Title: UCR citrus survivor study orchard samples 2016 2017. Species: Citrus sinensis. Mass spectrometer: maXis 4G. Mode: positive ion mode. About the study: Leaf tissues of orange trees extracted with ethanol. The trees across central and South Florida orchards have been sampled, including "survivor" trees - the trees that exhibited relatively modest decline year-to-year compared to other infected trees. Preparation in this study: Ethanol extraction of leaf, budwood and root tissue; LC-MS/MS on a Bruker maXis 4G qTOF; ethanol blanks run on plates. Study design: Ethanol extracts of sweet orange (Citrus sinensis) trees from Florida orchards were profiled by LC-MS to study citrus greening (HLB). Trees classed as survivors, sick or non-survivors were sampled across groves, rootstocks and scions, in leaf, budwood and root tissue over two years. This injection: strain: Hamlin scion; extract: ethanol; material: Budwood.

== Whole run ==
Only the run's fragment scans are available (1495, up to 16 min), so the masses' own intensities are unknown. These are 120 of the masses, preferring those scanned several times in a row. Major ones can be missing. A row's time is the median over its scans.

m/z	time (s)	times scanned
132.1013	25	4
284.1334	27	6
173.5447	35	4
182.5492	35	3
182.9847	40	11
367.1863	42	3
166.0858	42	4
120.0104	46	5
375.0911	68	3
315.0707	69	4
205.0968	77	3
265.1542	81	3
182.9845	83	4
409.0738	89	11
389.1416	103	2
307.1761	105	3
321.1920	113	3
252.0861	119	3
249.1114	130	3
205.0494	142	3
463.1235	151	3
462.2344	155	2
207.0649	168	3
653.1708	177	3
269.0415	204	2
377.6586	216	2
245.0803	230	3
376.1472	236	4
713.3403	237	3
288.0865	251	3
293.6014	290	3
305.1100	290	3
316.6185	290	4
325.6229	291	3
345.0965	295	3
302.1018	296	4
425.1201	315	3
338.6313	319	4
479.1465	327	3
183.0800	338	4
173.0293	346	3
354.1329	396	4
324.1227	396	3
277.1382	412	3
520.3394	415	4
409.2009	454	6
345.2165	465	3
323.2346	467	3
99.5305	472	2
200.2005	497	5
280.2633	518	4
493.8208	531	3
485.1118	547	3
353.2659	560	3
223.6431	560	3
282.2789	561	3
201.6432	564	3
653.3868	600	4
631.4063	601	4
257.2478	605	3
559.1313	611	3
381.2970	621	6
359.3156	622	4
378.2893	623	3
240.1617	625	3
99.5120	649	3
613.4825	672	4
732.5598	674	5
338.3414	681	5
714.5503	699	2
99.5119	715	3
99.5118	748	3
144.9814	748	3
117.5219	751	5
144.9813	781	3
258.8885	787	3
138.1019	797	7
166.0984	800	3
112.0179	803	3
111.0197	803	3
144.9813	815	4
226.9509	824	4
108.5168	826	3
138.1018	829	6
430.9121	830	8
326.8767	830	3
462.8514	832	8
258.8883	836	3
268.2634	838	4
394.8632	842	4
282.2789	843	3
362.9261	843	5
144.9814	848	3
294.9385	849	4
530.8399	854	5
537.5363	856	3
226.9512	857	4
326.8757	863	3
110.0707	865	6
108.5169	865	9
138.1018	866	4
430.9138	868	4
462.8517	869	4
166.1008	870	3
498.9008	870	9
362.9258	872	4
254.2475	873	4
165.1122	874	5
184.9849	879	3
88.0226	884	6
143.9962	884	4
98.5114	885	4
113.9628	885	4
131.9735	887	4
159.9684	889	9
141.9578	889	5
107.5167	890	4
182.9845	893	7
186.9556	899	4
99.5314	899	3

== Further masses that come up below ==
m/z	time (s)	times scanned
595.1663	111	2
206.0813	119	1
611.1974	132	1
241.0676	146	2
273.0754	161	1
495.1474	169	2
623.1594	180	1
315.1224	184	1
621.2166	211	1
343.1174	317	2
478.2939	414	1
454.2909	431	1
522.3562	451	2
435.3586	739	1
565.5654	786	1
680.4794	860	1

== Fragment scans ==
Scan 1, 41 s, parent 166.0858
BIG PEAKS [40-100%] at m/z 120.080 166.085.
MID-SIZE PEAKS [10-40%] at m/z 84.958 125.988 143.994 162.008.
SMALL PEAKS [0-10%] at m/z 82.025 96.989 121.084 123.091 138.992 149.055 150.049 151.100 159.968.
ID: Likely Phenylalanine, NC(Cc1ccccc1)C(=O)O (C9H11NO2, [M+H]+).
Peak formulas, by exact mass:
  166.085 precursor
  120.080 C8H10N+ phenylalanine immonium
Chance of each structure for C9H11NO2 [M+H]+:
  Phenylalanine, NC(Cc1ccccc1)C(=O)O: 89%
  none of these: 11%

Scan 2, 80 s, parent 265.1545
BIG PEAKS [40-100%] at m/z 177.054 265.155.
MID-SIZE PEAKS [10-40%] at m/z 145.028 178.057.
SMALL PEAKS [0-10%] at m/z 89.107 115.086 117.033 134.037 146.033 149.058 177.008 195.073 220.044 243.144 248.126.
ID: Feruloylputrescine, C14H20N2O3, [M+H]+, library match (level 2). SMILES C(=O)(C=Cc1ccc(O)c(OC)c1)NCCCCN.
Peak formulas, by exact mass:
  265.155 precursor
  248.126 C14H18NO3+ (NH3 lost)
  177.054 C10H9O3+ feruloyl acylium
  149.058 C9H9O2+ (*C=Cc1ccc(O)c(OC)c1)
  145.028 C9H5O2+
  117.033 C8H5O+ (C6H16N2O2 lost)
  115.086 C5H11N2O+ (*C(=O)NCCCCN)
  89.107 C4H13N2+ (*NCCCCN)

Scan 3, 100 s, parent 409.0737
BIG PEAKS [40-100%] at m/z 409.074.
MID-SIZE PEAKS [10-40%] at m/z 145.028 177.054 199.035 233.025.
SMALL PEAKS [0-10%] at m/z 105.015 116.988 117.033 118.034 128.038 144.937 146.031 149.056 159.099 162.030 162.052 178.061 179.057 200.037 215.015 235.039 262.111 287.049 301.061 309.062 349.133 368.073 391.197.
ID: Likely O-Feruloylgalactaric acid, COc1cc(C=CC(=O)OC(C(=O)O)C(O)C(O)C(O)C(=O)O)ccc1O (C16H18O11, [M+Na]+).
Peak formulas, by exact mass:
  409.074 precursor
  309.062 C14H13O8+ (C2H5NaO3 lost)
  215.015 C6H8NaO7+ (C10H10O4 lost)
  199.035 C10H8NaO3+
  177.054 C10H9O3+ feruloyl acylium
  149.056 C7H10NaO2+
  145.028 C9H5O2+
  117.033 C8H5O+
Chance of each structure for C16H18O11 [M+Na]+:
  O-Feruloylgalactaric acid, COc1cc(C=CC(=O)OC(C(=O)O)C(O)C(O)C(O)C(=O)O)ccc1O: 83%
  none of these: 17%

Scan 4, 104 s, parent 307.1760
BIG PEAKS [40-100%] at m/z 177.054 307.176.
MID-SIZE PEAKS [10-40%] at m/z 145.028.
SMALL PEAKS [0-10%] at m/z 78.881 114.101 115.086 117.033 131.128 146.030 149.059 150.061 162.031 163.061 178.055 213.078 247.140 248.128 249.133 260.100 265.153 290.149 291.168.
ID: Formula C15H22N4O3, ion [M+H]+. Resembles Feruloyl agmatine (O(C)c1cc(C=CC(=O)NCCCCN=C(N)N)ccc1O) but not peak for peak; possibly an isomer.
Peak formulas, by exact mass:
  307.176 precursor
  290.149 C15H20N3O3+ (NH3 lost)
  248.128 C14H18NO3+ (CH5N3 lost)
  177.054 C10H9O3+ (C5H14N4 lost)
  149.059 C9H9O2+ (C6H14N4O lost)
  145.028 C9H5O2+ (C6H18N4O lost)
  131.128 C5H15N4+ (C10H8O3 lost)
  117.033 C8H5O+ (C7H18N4O2 lost)
  115.086 C5H11N2O+ (C10H12N2O2 lost)
  114.101 C5H12N3+ (C10H11NO3 lost)

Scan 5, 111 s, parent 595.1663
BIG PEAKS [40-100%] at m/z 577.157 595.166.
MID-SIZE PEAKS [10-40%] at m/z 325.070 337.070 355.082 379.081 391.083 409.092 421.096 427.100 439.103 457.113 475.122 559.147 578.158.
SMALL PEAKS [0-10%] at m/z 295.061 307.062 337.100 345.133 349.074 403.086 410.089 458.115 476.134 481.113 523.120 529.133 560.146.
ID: Level 2: Vicenin 2 | C27H30O15 | [M+H]+ | O=c1cc(-c2ccc(O)cc2)oc2c(C3OC(CO)C(O)C(O)C3O)c(O)c(C3OC(CO)C(O)C(O)C3O)c(O)c12.
Peak formulas, by exact mass:
  595.166 precursor
  577.157 C27H29O14+ (H2O lost)
  559.147 C27H27O13+ (2 H2O lost)
  529.133 C26H25O12+
  523.120 C27H23O11+
  481.113 C25H21O10+
  475.122 C23H23O11+ (C4H8O4 lost)
  457.113 C23H21O10+ (C4H10O5 lost)
  427.100 C22H19O9+ (C5H12O6 lost)
  421.096 C16H21O13+ (C11H10O2 lost)
  403.086 C16H19O12+ (C11H12O3 lost)
  391.083 C15H19O12+
  355.082 C19H15O7+
  349.074 C13H17O11+
  337.070 C19H13O6+
  325.070 C18H13O6+
  307.062 C18H11O5+
  295.061 C17H11O5+

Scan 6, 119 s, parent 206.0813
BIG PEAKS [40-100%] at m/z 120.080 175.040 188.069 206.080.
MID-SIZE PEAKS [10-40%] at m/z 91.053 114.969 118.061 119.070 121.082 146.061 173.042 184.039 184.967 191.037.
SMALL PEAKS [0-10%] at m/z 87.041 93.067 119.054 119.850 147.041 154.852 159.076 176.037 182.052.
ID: [M+H]+ of C11H11NO3; best candidate, uncertain: 3-(2,3-dihydroindol-1-yl)-3-oxopropanoic acid, O=C(O)CC(=O)N1CCc2ccccc21. A better scan would help confirm this.
Peak formulas, by exact mass:
  206.080 precursor
  188.069 C11H10NO2+ (H2O lost)
  175.040 C10H7O3+ (CH5N lost)
  146.061 C9H8NO+ (C2H4O2 lost)
  120.080 C8H10N+ (C3H2O3 lost)
  91.053 C7H7+ (C4H5NO3 lost)
Chance of each structure for C11H11NO3 [M+H]+:
  3-(2,3-dihydroindol-1-yl)-3-oxopropanoic acid, O=C(O)CC(=O)N1CCc2ccccc21: 56%
  none of these: 44%

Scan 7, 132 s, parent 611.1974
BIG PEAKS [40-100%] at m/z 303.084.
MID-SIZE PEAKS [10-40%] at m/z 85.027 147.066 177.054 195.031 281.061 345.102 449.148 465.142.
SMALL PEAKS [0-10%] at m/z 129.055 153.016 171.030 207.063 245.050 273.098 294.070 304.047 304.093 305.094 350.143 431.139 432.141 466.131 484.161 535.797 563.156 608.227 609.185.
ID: Tentatively Hesperidin, COc1ccc(C2CC(=O)c3c(O)cc(OC4OC(COC5OC(C)C(O)C(O)C5O)C(O)C(O)C4O)cc3O2)cc1O or a related isomer (C28H34O15, [M+H]+).
Peak formulas, by exact mass:
  465.142 C22H25O11+ (C6H10O4 lost)
  431.139 C15H27O14+ (C13H8O lost)
  345.102 C11H21O12+
  305.094 C23H13O+
  303.084 C16H15O6+
  273.098 C12H17O7+
  245.050 C6H13O10+
  207.063 C11H11O4+
  177.054 C10H9O3+
  147.066 C6H11O4+
  129.055 C6H9O3+
  85.027 C4H5O2+

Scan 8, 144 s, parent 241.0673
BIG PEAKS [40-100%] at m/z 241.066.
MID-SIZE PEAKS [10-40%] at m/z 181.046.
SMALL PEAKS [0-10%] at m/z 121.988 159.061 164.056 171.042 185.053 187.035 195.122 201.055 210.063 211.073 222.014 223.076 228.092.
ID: [M+Na]+ of C9H14O6; best candidate, uncertain: triacetin, CC(=O)OCC(COC(C)=O)OC(C)=O.

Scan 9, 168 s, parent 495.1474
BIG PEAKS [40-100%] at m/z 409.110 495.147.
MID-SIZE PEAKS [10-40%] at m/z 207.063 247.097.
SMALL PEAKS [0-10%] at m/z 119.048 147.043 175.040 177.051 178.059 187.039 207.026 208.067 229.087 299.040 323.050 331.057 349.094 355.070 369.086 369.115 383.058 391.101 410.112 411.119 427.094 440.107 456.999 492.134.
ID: [M+Na]+ of C21H28O12; probably COc1cc(C=CC(=O)OCC2OC(OC(C)(C)C(=O)O)C(O)C(O)C2O)cc(OC)c1O or a near isomer.
Peak formulas, by exact mass:
  495.147 precursor
  247.097 C14H15O4+
  177.051 C8H10NaO3+
  175.040 C10H7O3+

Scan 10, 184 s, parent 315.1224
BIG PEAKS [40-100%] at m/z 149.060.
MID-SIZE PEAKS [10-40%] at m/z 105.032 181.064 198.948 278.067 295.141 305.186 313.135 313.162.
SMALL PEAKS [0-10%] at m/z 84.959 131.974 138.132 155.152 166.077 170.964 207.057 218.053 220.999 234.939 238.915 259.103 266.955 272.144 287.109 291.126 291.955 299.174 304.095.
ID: Tentatively Diethylene glycol dibenzoate, O=C(OCCOCCOC(=O)c1ccccc1)c1ccccc1 or a related isomer (C18H18O5, [M+H]+).
Peak formulas, by exact mass:
  181.064 C13H9O+ (C5H10O4 lost)
  149.060 C9H9O2+ (C9H10O3 lost)
  105.032 C7H5O+
Chance of each structure for C18H18O5 [M+H]+:
  Diethylene glycol dibenzoate, O=C(OCCOCCOC(=O)c1ccccc1)c1ccccc1: 43%
  none of these: 57%

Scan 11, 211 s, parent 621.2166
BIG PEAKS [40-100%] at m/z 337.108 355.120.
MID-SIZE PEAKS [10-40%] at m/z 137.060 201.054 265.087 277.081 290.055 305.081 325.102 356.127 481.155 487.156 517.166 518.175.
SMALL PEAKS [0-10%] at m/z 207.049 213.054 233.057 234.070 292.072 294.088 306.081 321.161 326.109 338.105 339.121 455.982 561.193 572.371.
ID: Tentatively COc1cc(C2Oc3c(OC)cc(C=CC(=O)OCC4OC(OC(C)(C)C(=O)O)C(O)C(O)C4O)cc3C2CO)ccc1O or a related isomer (C30H36O14, [M+H]+).
Peak formulas, by exact mass:
  561.193 C28H33O12+ (C2H4O2 lost)
  517.166 C26H29O11+ (C4H8O3 lost)
  487.156 C25H27O10+ (C5H10O4 lost)
  481.155 C19H29O14+ (C11H8 lost)
  355.120 C20H19O6+
  339.121 C20H19O5+
  337.108 C20H17O5+
  321.161 C25H21+
  305.081 C19H13O4+
  265.087 C17H13O3+
  233.057 C16H9O2+
  213.054 C13H9O3+
  207.049 C7H11O7+
  201.054 C12H9O3+
  137.060 C8H9O2+

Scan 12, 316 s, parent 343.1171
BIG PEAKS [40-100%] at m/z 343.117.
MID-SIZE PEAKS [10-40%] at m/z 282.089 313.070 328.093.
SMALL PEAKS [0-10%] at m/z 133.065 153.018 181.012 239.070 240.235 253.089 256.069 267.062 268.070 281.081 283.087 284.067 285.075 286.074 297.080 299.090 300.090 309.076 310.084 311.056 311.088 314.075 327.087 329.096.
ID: [M+H]+, C19H18O6, COc1ccc(-c2cc(=O)c3c(OC)c(OC)c(OC)cc3o2)cc1, Scutellarein tetramethyl ether [level 2].
Peak formulas, by exact mass:
  343.117 precursor
  327.087 C18H15O6+ (CH4 lost)
  313.070 C17H13O6+ (C2H6 lost)
  309.076 C18H13O5+
  299.090 C17H15O5+ (C2H4O lost)
  285.075 C16H13O5+ (C3H6O lost)
  281.081 C17H13O4+ (C2H6O2 lost)
  267.062 C16H11O4+ (C3H8O2 lost)
  239.070 C15H11O3+ (C4H8O3 lost)
  181.012 C8H5O5+ (C11H14O lost)
  153.018 C7H5O4+ (C12H14O2 lost)
  133.065 C9H9O+

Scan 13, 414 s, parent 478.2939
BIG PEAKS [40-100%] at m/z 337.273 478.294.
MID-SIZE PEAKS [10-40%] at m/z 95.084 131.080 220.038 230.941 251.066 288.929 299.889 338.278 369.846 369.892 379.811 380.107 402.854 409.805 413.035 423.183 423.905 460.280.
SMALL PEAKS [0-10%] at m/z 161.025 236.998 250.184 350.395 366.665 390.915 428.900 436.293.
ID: Lipid: LPE 18:2 (C23H44NO7P, [M+H]+).
Peak formulas, by exact mass:
  478.294 precursor
  460.280 C23H43NO6P+ (H2O lost)
  337.273 C21H37O3+ (C2H8NO4P lost)
  251.066 C9H16O6P+

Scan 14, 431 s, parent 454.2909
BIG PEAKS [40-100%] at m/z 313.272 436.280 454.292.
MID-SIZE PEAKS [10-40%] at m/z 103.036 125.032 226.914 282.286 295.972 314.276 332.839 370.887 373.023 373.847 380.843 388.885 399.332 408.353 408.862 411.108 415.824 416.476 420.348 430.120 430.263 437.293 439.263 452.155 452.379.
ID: LPE 16:0, C21H44NO7P, [M+H]+; lysophosphatidylethanolamine by its class-specific fragments. The spectrum gives chain length, not branching or attachment site.
Peak formulas, by exact mass:
  454.292 precursor
  436.280 C21H43NO6P+ (H2O lost)
  313.272 C19H37O3+ (C2H8NO4P lost)

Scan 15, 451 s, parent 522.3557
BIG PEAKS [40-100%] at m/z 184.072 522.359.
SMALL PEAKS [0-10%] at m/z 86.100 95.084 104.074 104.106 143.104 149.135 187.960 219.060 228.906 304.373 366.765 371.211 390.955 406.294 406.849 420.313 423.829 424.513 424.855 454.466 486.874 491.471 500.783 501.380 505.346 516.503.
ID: lysophosphatidylcholine; LPC 18:1; C26H52NO7P; [M+H]+.
Peak formulas, by exact mass:
  522.359 precursor
  420.313 C25H42NO4+
  406.294 C24H40NO4+
  184.072 C5H15NO4P+
  104.106 C5H14NO+

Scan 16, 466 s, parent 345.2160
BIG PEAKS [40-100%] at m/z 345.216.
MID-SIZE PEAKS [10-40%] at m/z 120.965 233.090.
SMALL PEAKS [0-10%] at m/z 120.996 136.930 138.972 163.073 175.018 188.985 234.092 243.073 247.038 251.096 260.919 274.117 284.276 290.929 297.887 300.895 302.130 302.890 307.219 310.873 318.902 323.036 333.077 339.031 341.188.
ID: [M+Na]+ of C16H35O4P; best candidate, uncertain: Bis(2-ethylhexyl) phosphate, CCCCC(CC)COP(=O)(O)OCC(CC)CCCC.

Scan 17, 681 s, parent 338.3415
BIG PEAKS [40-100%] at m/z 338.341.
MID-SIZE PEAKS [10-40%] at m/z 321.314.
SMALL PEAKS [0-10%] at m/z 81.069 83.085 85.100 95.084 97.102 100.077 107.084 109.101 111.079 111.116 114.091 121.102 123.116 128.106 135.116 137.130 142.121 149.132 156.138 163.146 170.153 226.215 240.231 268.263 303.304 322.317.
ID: Lipid FA 22:1 amide (C22H43NO, [M+H]+), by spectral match.
Peak formulas, by exact mass:
  338.341 precursor
  321.314 C22H41O+ (NH3 lost)
  303.304 C22H39+ (H2O + NH3 lost)
  268.263 C17H34NO+ (C5H10 lost)
  240.231 C15H30NO+ (C7H14 lost)
  226.215 C14H28NO+ (C8H16 lost)
  170.153 C10H20NO+ (C12H24 lost)
  156.138 C9H18NO+ (C13H26 lost)
  149.132 C11H17+
  135.116 C10H15+
  128.106 C7H14NO+
  123.116 C9H15+
  121.102 C9H13+
  114.091 C6H12NO+
  111.116 C8H15+
  111.079 C7H11O+
  109.101 C8H13+
  107.084 C8H11+
  100.077 C5H10NO+
  97.102 C7H13+
  95.084 C7H11+
  83.085 C6H11+
  81.069 C6H9+

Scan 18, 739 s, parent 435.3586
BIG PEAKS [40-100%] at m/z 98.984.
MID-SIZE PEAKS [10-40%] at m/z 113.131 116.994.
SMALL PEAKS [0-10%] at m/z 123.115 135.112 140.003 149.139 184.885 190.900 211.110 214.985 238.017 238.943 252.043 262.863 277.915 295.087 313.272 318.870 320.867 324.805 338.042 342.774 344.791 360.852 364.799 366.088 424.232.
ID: Tentatively Tris(2-ethylhexyl)phosphate, CCCCC(CC)COP(=O)(OCC(CC)CCCC)OCC(CC)CCCC or a related isomer (C24H51O4P, [M+H]+).
Peak formulas, by exact mass:
  123.115 C9H15+
  113.131 C8H17+
  98.984 H4O4P+
Chance of each structure for C24H51O4P [M+H]+:
  Tris(2-ethylhexyl)phosphate, CCCCC(CC)COP(=O)(OCC(CC)CCCC)OCC(CC)CCCC: 34%
  none of these: 66%

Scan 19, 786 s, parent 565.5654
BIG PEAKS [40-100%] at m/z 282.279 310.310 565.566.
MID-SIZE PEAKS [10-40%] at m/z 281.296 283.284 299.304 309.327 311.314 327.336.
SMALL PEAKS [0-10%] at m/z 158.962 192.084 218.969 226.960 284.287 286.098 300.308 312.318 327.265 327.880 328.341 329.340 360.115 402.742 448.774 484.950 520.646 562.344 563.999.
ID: [M+H]+ of C36H72N2O2; probably N-[2-(hexadecanoylamino)ethyl]octadecanamide, CCCCCCCCCCCCCCCCCC(=O)NCCNC(=O)CCCCCCCCCCCCCCC or a near isomer.
Peak formulas, by exact mass:
  565.566 precursor
  327.336 C20H43N2O+
  310.310 C20H40NO+
  309.327 C20H41N2+
  299.304 C18H39N2O+
  282.279 C18H36NO+
  281.296 C18H37N2+

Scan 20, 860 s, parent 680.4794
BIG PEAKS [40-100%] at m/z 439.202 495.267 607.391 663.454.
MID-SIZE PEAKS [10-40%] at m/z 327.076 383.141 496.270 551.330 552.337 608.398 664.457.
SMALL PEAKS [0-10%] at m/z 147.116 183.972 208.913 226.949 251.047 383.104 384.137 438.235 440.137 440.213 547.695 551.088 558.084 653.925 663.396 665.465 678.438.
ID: Likely Tris(2,4-di-tert-butylphenyl)phosphate, CC(C)(C)c1ccc(OP(=O)(Oc2ccc(C(C)(C)C)cc2C(C)(C)C)Oc2ccc(C(C)(C)C)cc2C(C)(C)C)c(C(C)(C)C)c1 (C42H63O4P, [M+NH4]+).
Peak formulas, by exact mass:
  663.454 C42H64O4P+ (NH3 lost)
  607.391 C38H56O4P+ (C4H11N lost)
  551.330 C34H48O4P+ (C8H19N lost)
  495.267 C30H40O4P+ (C12H27N lost)
  439.202 C26H32O4P+
  384.137 C21H23NO4P+
  383.141 C22H24O4P+
  327.076 C18H16O4P+
  147.116 C11H15+
Chance of each structure for C42H63O4P [M+NH4]+:
  Tris(2,4-di-tert-butylphenyl)phosphate, CC(C)(C)c1ccc(OP(=O)(Oc2ccc(C(C)(C)C)cc2C(C)(C)C)Oc2ccc(C(C)(C)C)cc2C(C)(C)C)c(C(C)(C)C)c1: 83%
  none of these: 17%

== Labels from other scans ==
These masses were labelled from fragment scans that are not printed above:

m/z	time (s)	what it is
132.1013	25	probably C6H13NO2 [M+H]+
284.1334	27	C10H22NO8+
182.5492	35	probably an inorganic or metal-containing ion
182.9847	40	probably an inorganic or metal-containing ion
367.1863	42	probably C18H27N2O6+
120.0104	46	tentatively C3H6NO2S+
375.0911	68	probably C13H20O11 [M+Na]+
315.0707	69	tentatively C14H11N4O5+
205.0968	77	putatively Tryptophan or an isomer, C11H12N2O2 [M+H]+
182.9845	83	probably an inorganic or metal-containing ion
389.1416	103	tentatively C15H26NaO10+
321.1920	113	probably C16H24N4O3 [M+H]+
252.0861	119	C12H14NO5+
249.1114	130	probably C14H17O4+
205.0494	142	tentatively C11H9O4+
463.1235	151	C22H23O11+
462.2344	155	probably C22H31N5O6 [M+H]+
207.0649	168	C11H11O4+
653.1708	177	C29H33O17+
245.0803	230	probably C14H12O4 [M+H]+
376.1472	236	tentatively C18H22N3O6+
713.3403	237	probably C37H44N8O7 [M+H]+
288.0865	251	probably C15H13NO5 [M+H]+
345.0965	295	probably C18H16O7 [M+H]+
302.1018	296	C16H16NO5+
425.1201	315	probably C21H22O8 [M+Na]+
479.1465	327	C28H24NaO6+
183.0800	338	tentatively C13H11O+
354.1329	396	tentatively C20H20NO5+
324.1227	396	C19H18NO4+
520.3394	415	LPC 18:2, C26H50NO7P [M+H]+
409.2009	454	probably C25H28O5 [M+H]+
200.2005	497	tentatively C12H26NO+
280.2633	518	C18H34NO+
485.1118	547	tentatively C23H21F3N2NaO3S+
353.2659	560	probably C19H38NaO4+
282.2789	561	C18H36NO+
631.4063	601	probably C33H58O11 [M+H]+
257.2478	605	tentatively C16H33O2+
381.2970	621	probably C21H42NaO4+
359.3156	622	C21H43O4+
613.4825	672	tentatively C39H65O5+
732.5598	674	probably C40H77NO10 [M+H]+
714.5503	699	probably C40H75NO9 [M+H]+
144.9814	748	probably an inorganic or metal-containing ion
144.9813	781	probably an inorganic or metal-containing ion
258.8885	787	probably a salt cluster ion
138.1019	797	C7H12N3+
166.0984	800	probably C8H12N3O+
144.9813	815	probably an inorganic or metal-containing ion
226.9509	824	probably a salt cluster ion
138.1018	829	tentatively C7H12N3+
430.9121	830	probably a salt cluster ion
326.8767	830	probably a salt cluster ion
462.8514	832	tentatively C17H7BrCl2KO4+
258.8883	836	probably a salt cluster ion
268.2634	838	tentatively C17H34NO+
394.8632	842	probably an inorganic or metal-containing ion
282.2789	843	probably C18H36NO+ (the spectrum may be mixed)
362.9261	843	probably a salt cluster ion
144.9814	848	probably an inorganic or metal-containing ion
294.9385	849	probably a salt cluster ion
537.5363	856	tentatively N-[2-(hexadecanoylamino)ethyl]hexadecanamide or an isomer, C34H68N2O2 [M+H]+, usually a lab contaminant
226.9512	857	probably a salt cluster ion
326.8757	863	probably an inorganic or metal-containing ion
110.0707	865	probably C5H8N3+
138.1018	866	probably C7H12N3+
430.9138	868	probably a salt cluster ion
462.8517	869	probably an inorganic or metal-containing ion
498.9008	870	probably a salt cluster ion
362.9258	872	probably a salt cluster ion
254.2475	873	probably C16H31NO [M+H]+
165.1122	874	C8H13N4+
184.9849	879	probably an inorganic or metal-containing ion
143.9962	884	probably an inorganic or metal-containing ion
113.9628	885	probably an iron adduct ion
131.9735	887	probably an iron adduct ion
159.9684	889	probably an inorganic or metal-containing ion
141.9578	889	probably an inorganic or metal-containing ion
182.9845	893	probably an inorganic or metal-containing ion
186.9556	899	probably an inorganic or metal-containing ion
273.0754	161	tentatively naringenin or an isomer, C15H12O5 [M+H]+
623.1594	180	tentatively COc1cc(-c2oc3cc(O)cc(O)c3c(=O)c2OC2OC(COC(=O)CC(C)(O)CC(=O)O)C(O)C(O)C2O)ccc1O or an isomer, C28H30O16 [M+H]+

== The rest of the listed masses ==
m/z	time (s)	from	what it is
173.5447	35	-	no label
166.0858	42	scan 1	likely Phenylalanine, C9H11NO2 [M+H]+
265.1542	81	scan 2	putatively Feruloylputrescine, C14H20N2O3 [M+H]+
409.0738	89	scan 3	likely O-Feruloylgalactaric acid, C16H18O11 [M+Na]+
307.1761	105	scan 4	tentatively Feruloyl agmatine or an isomer, C15H22N4O3 [M+H]+
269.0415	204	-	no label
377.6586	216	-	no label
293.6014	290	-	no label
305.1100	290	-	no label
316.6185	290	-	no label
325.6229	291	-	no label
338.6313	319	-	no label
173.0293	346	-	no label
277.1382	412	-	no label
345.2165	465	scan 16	tentatively Bis(2-ethylhexyl) phosphate, C16H35O4P [M+Na]+, usually a lab contaminant
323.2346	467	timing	probably [M+H]+ of the molecule that gives 345.2165 (tentatively Bis(2-ethylhexyl) phosphate), usually a lab contaminant
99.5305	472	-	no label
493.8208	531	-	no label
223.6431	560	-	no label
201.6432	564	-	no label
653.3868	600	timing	probably [M+Na]+ of the molecule that gives 631.4063 (C33H58O11)
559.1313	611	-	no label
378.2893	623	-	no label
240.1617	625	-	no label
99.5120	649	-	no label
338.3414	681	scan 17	putatively FA 22:1 amide, C22H43NO [M+H]+, usually a lab contaminant
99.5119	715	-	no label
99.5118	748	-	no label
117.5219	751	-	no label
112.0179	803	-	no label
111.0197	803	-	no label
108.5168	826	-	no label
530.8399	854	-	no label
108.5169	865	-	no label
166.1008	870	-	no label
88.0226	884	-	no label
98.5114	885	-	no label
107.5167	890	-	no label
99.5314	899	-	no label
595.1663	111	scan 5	putatively Vicenin 2, C27H30O15 [M+H]+
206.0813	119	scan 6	tentatively 3-(2,3-dihydroindol-1-yl)-3-oxopropanoic acid, C11H11NO3 [M+H]+
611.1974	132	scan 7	tentatively Hesperidin or an isomer, C28H34O15 [M+H]+
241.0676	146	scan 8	tentatively triacetin, C9H14O6 [M+Na]+
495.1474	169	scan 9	likely COc1cc(C=CC(=O)OCC2OC(OC(C)(C)C(=O)O)C(O)C(O)C2O)cc(OC)c1O or an isomer, C21H28O12 [M+Na]+
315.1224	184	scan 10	tentatively Diethylene glycol dibenzoate or an isomer, C18H18O5 [M+H]+, usually a lab contaminant
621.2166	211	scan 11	tentatively COc1cc(C2Oc3c(OC)cc(C=CC(=O)OCC4OC(OC(C)(C)C(=O)O)C(O)C(O)C4O)cc3C2CO)ccc1O or an isomer, C30H36O14 [M+H]+
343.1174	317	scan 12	putatively Scutellarein tetramethyl ether, C19H18O6 [M+H]+
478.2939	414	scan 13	LPE 18:2, C23H44NO7P [M+H]+
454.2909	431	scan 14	LPE 16:0, C21H44NO7P [M+H]+
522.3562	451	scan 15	LPC 18:1, C26H52NO7P [M+H]+
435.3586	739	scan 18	tentatively Tris(2-ethylhexyl)phosphate or an isomer, C24H51O4P [M+H]+, usually a lab contaminant
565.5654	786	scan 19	likely N-[2-(hexadecanoylamino)ethyl]octadecanamide or an isomer, C36H72N2O2 [M+H]+, usually a lab contaminant
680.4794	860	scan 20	likely Tris(2,4-di-tert-butylphenyl)phosphate, C42H63O4P [M+NH4]+, usually a lab contaminant

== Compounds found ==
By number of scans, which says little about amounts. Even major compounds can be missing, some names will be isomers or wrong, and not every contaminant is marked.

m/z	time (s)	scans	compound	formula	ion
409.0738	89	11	likely O-Feruloylgalactaric acid	C16H18O11	[M+Na]+
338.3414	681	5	putatively FA 22:1 amide, usually a lab contaminant	C22H43NO	[M+H]+
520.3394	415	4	LPC 18:2	C26H50NO7P	[M+H]+
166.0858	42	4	likely Phenylalanine	C9H11NO2	[M+H]+
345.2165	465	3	tentatively Bis(2-ethylhexyl) phosphate, usually a lab contaminant	C16H35O4P	[M+Na]+
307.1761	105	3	tentatively Feruloyl agmatine or an isomer	C15H22N4O3	[M+H]+
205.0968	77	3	putatively Tryptophan or an isomer	C11H12N2O2	[M+H]+
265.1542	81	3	putatively Feruloylputrescine	C14H20N2O3	[M+H]+
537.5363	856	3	tentatively N-[2-(hexadecanoylamino)ethyl]hexadecanamide or an isomer, usually a lab contaminant	C34H68N2O2	[M+H]+
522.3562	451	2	LPC 18:1	C26H52NO7P	[M+H]+
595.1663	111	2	putatively Vicenin 2	C27H30O15	[M+H]+
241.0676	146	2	tentatively triacetin	C9H14O6	[M+Na]+
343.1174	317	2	putatively Scutellarein tetramethyl ether	C19H18O6	[M+H]+
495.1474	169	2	likely COc1cc(C=CC(=O)OCC2OC(OC(C)(C)C(=O)O)C(O)C(O)C2O)cc(OC)c1O or an isomer	C21H28O12	[M+Na]+
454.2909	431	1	LPE 16:0	C21H44NO7P	[M+H]+
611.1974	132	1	tentatively Hesperidin or an isomer	C28H34O15	[M+H]+
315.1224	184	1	tentatively Diethylene glycol dibenzoate or an isomer, usually a lab contaminant	C18H18O5	[M+H]+
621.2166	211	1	tentatively COc1cc(C2Oc3c(OC)cc(C=CC(=O)OCC4OC(OC(C)(C)C(=O)O)C(O)C(O)C4O)cc3C2CO)ccc1O or an isomer	C30H36O14	[M+H]+
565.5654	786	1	likely N-[2-(hexadecanoylamino)ethyl]octadecanamide or an isomer, usually a lab contaminant	C36H72N2O2	[M+H]+
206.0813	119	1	tentatively 3-(2,3-dihydroindol-1-yl)-3-oxopropanoic acid	C11H11NO3	[M+H]+
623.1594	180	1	tentatively COc1cc(-c2oc3cc(O)cc(O)c3c(=O)c2OC2OC(COC(=O)CC(C)(O)CC(=O)O)C(O)C(O)C2O)ccc1O or an isomer	C28H30O16	[M+H]+
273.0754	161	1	tentatively naringenin or an isomer	C15H12O5	[M+H]+
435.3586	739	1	tentatively Tris(2-ethylhexyl)phosphate or an isomer, usually a lab contaminant	C24H51O4P	[M+H]+
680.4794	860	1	likely Tris(2,4-di-tert-butylphenyl)phosphate, usually a lab contaminant	C42H63O4P	[M+NH4]+
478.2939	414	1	LPE 18:2	C23H44NO7P	[M+H]+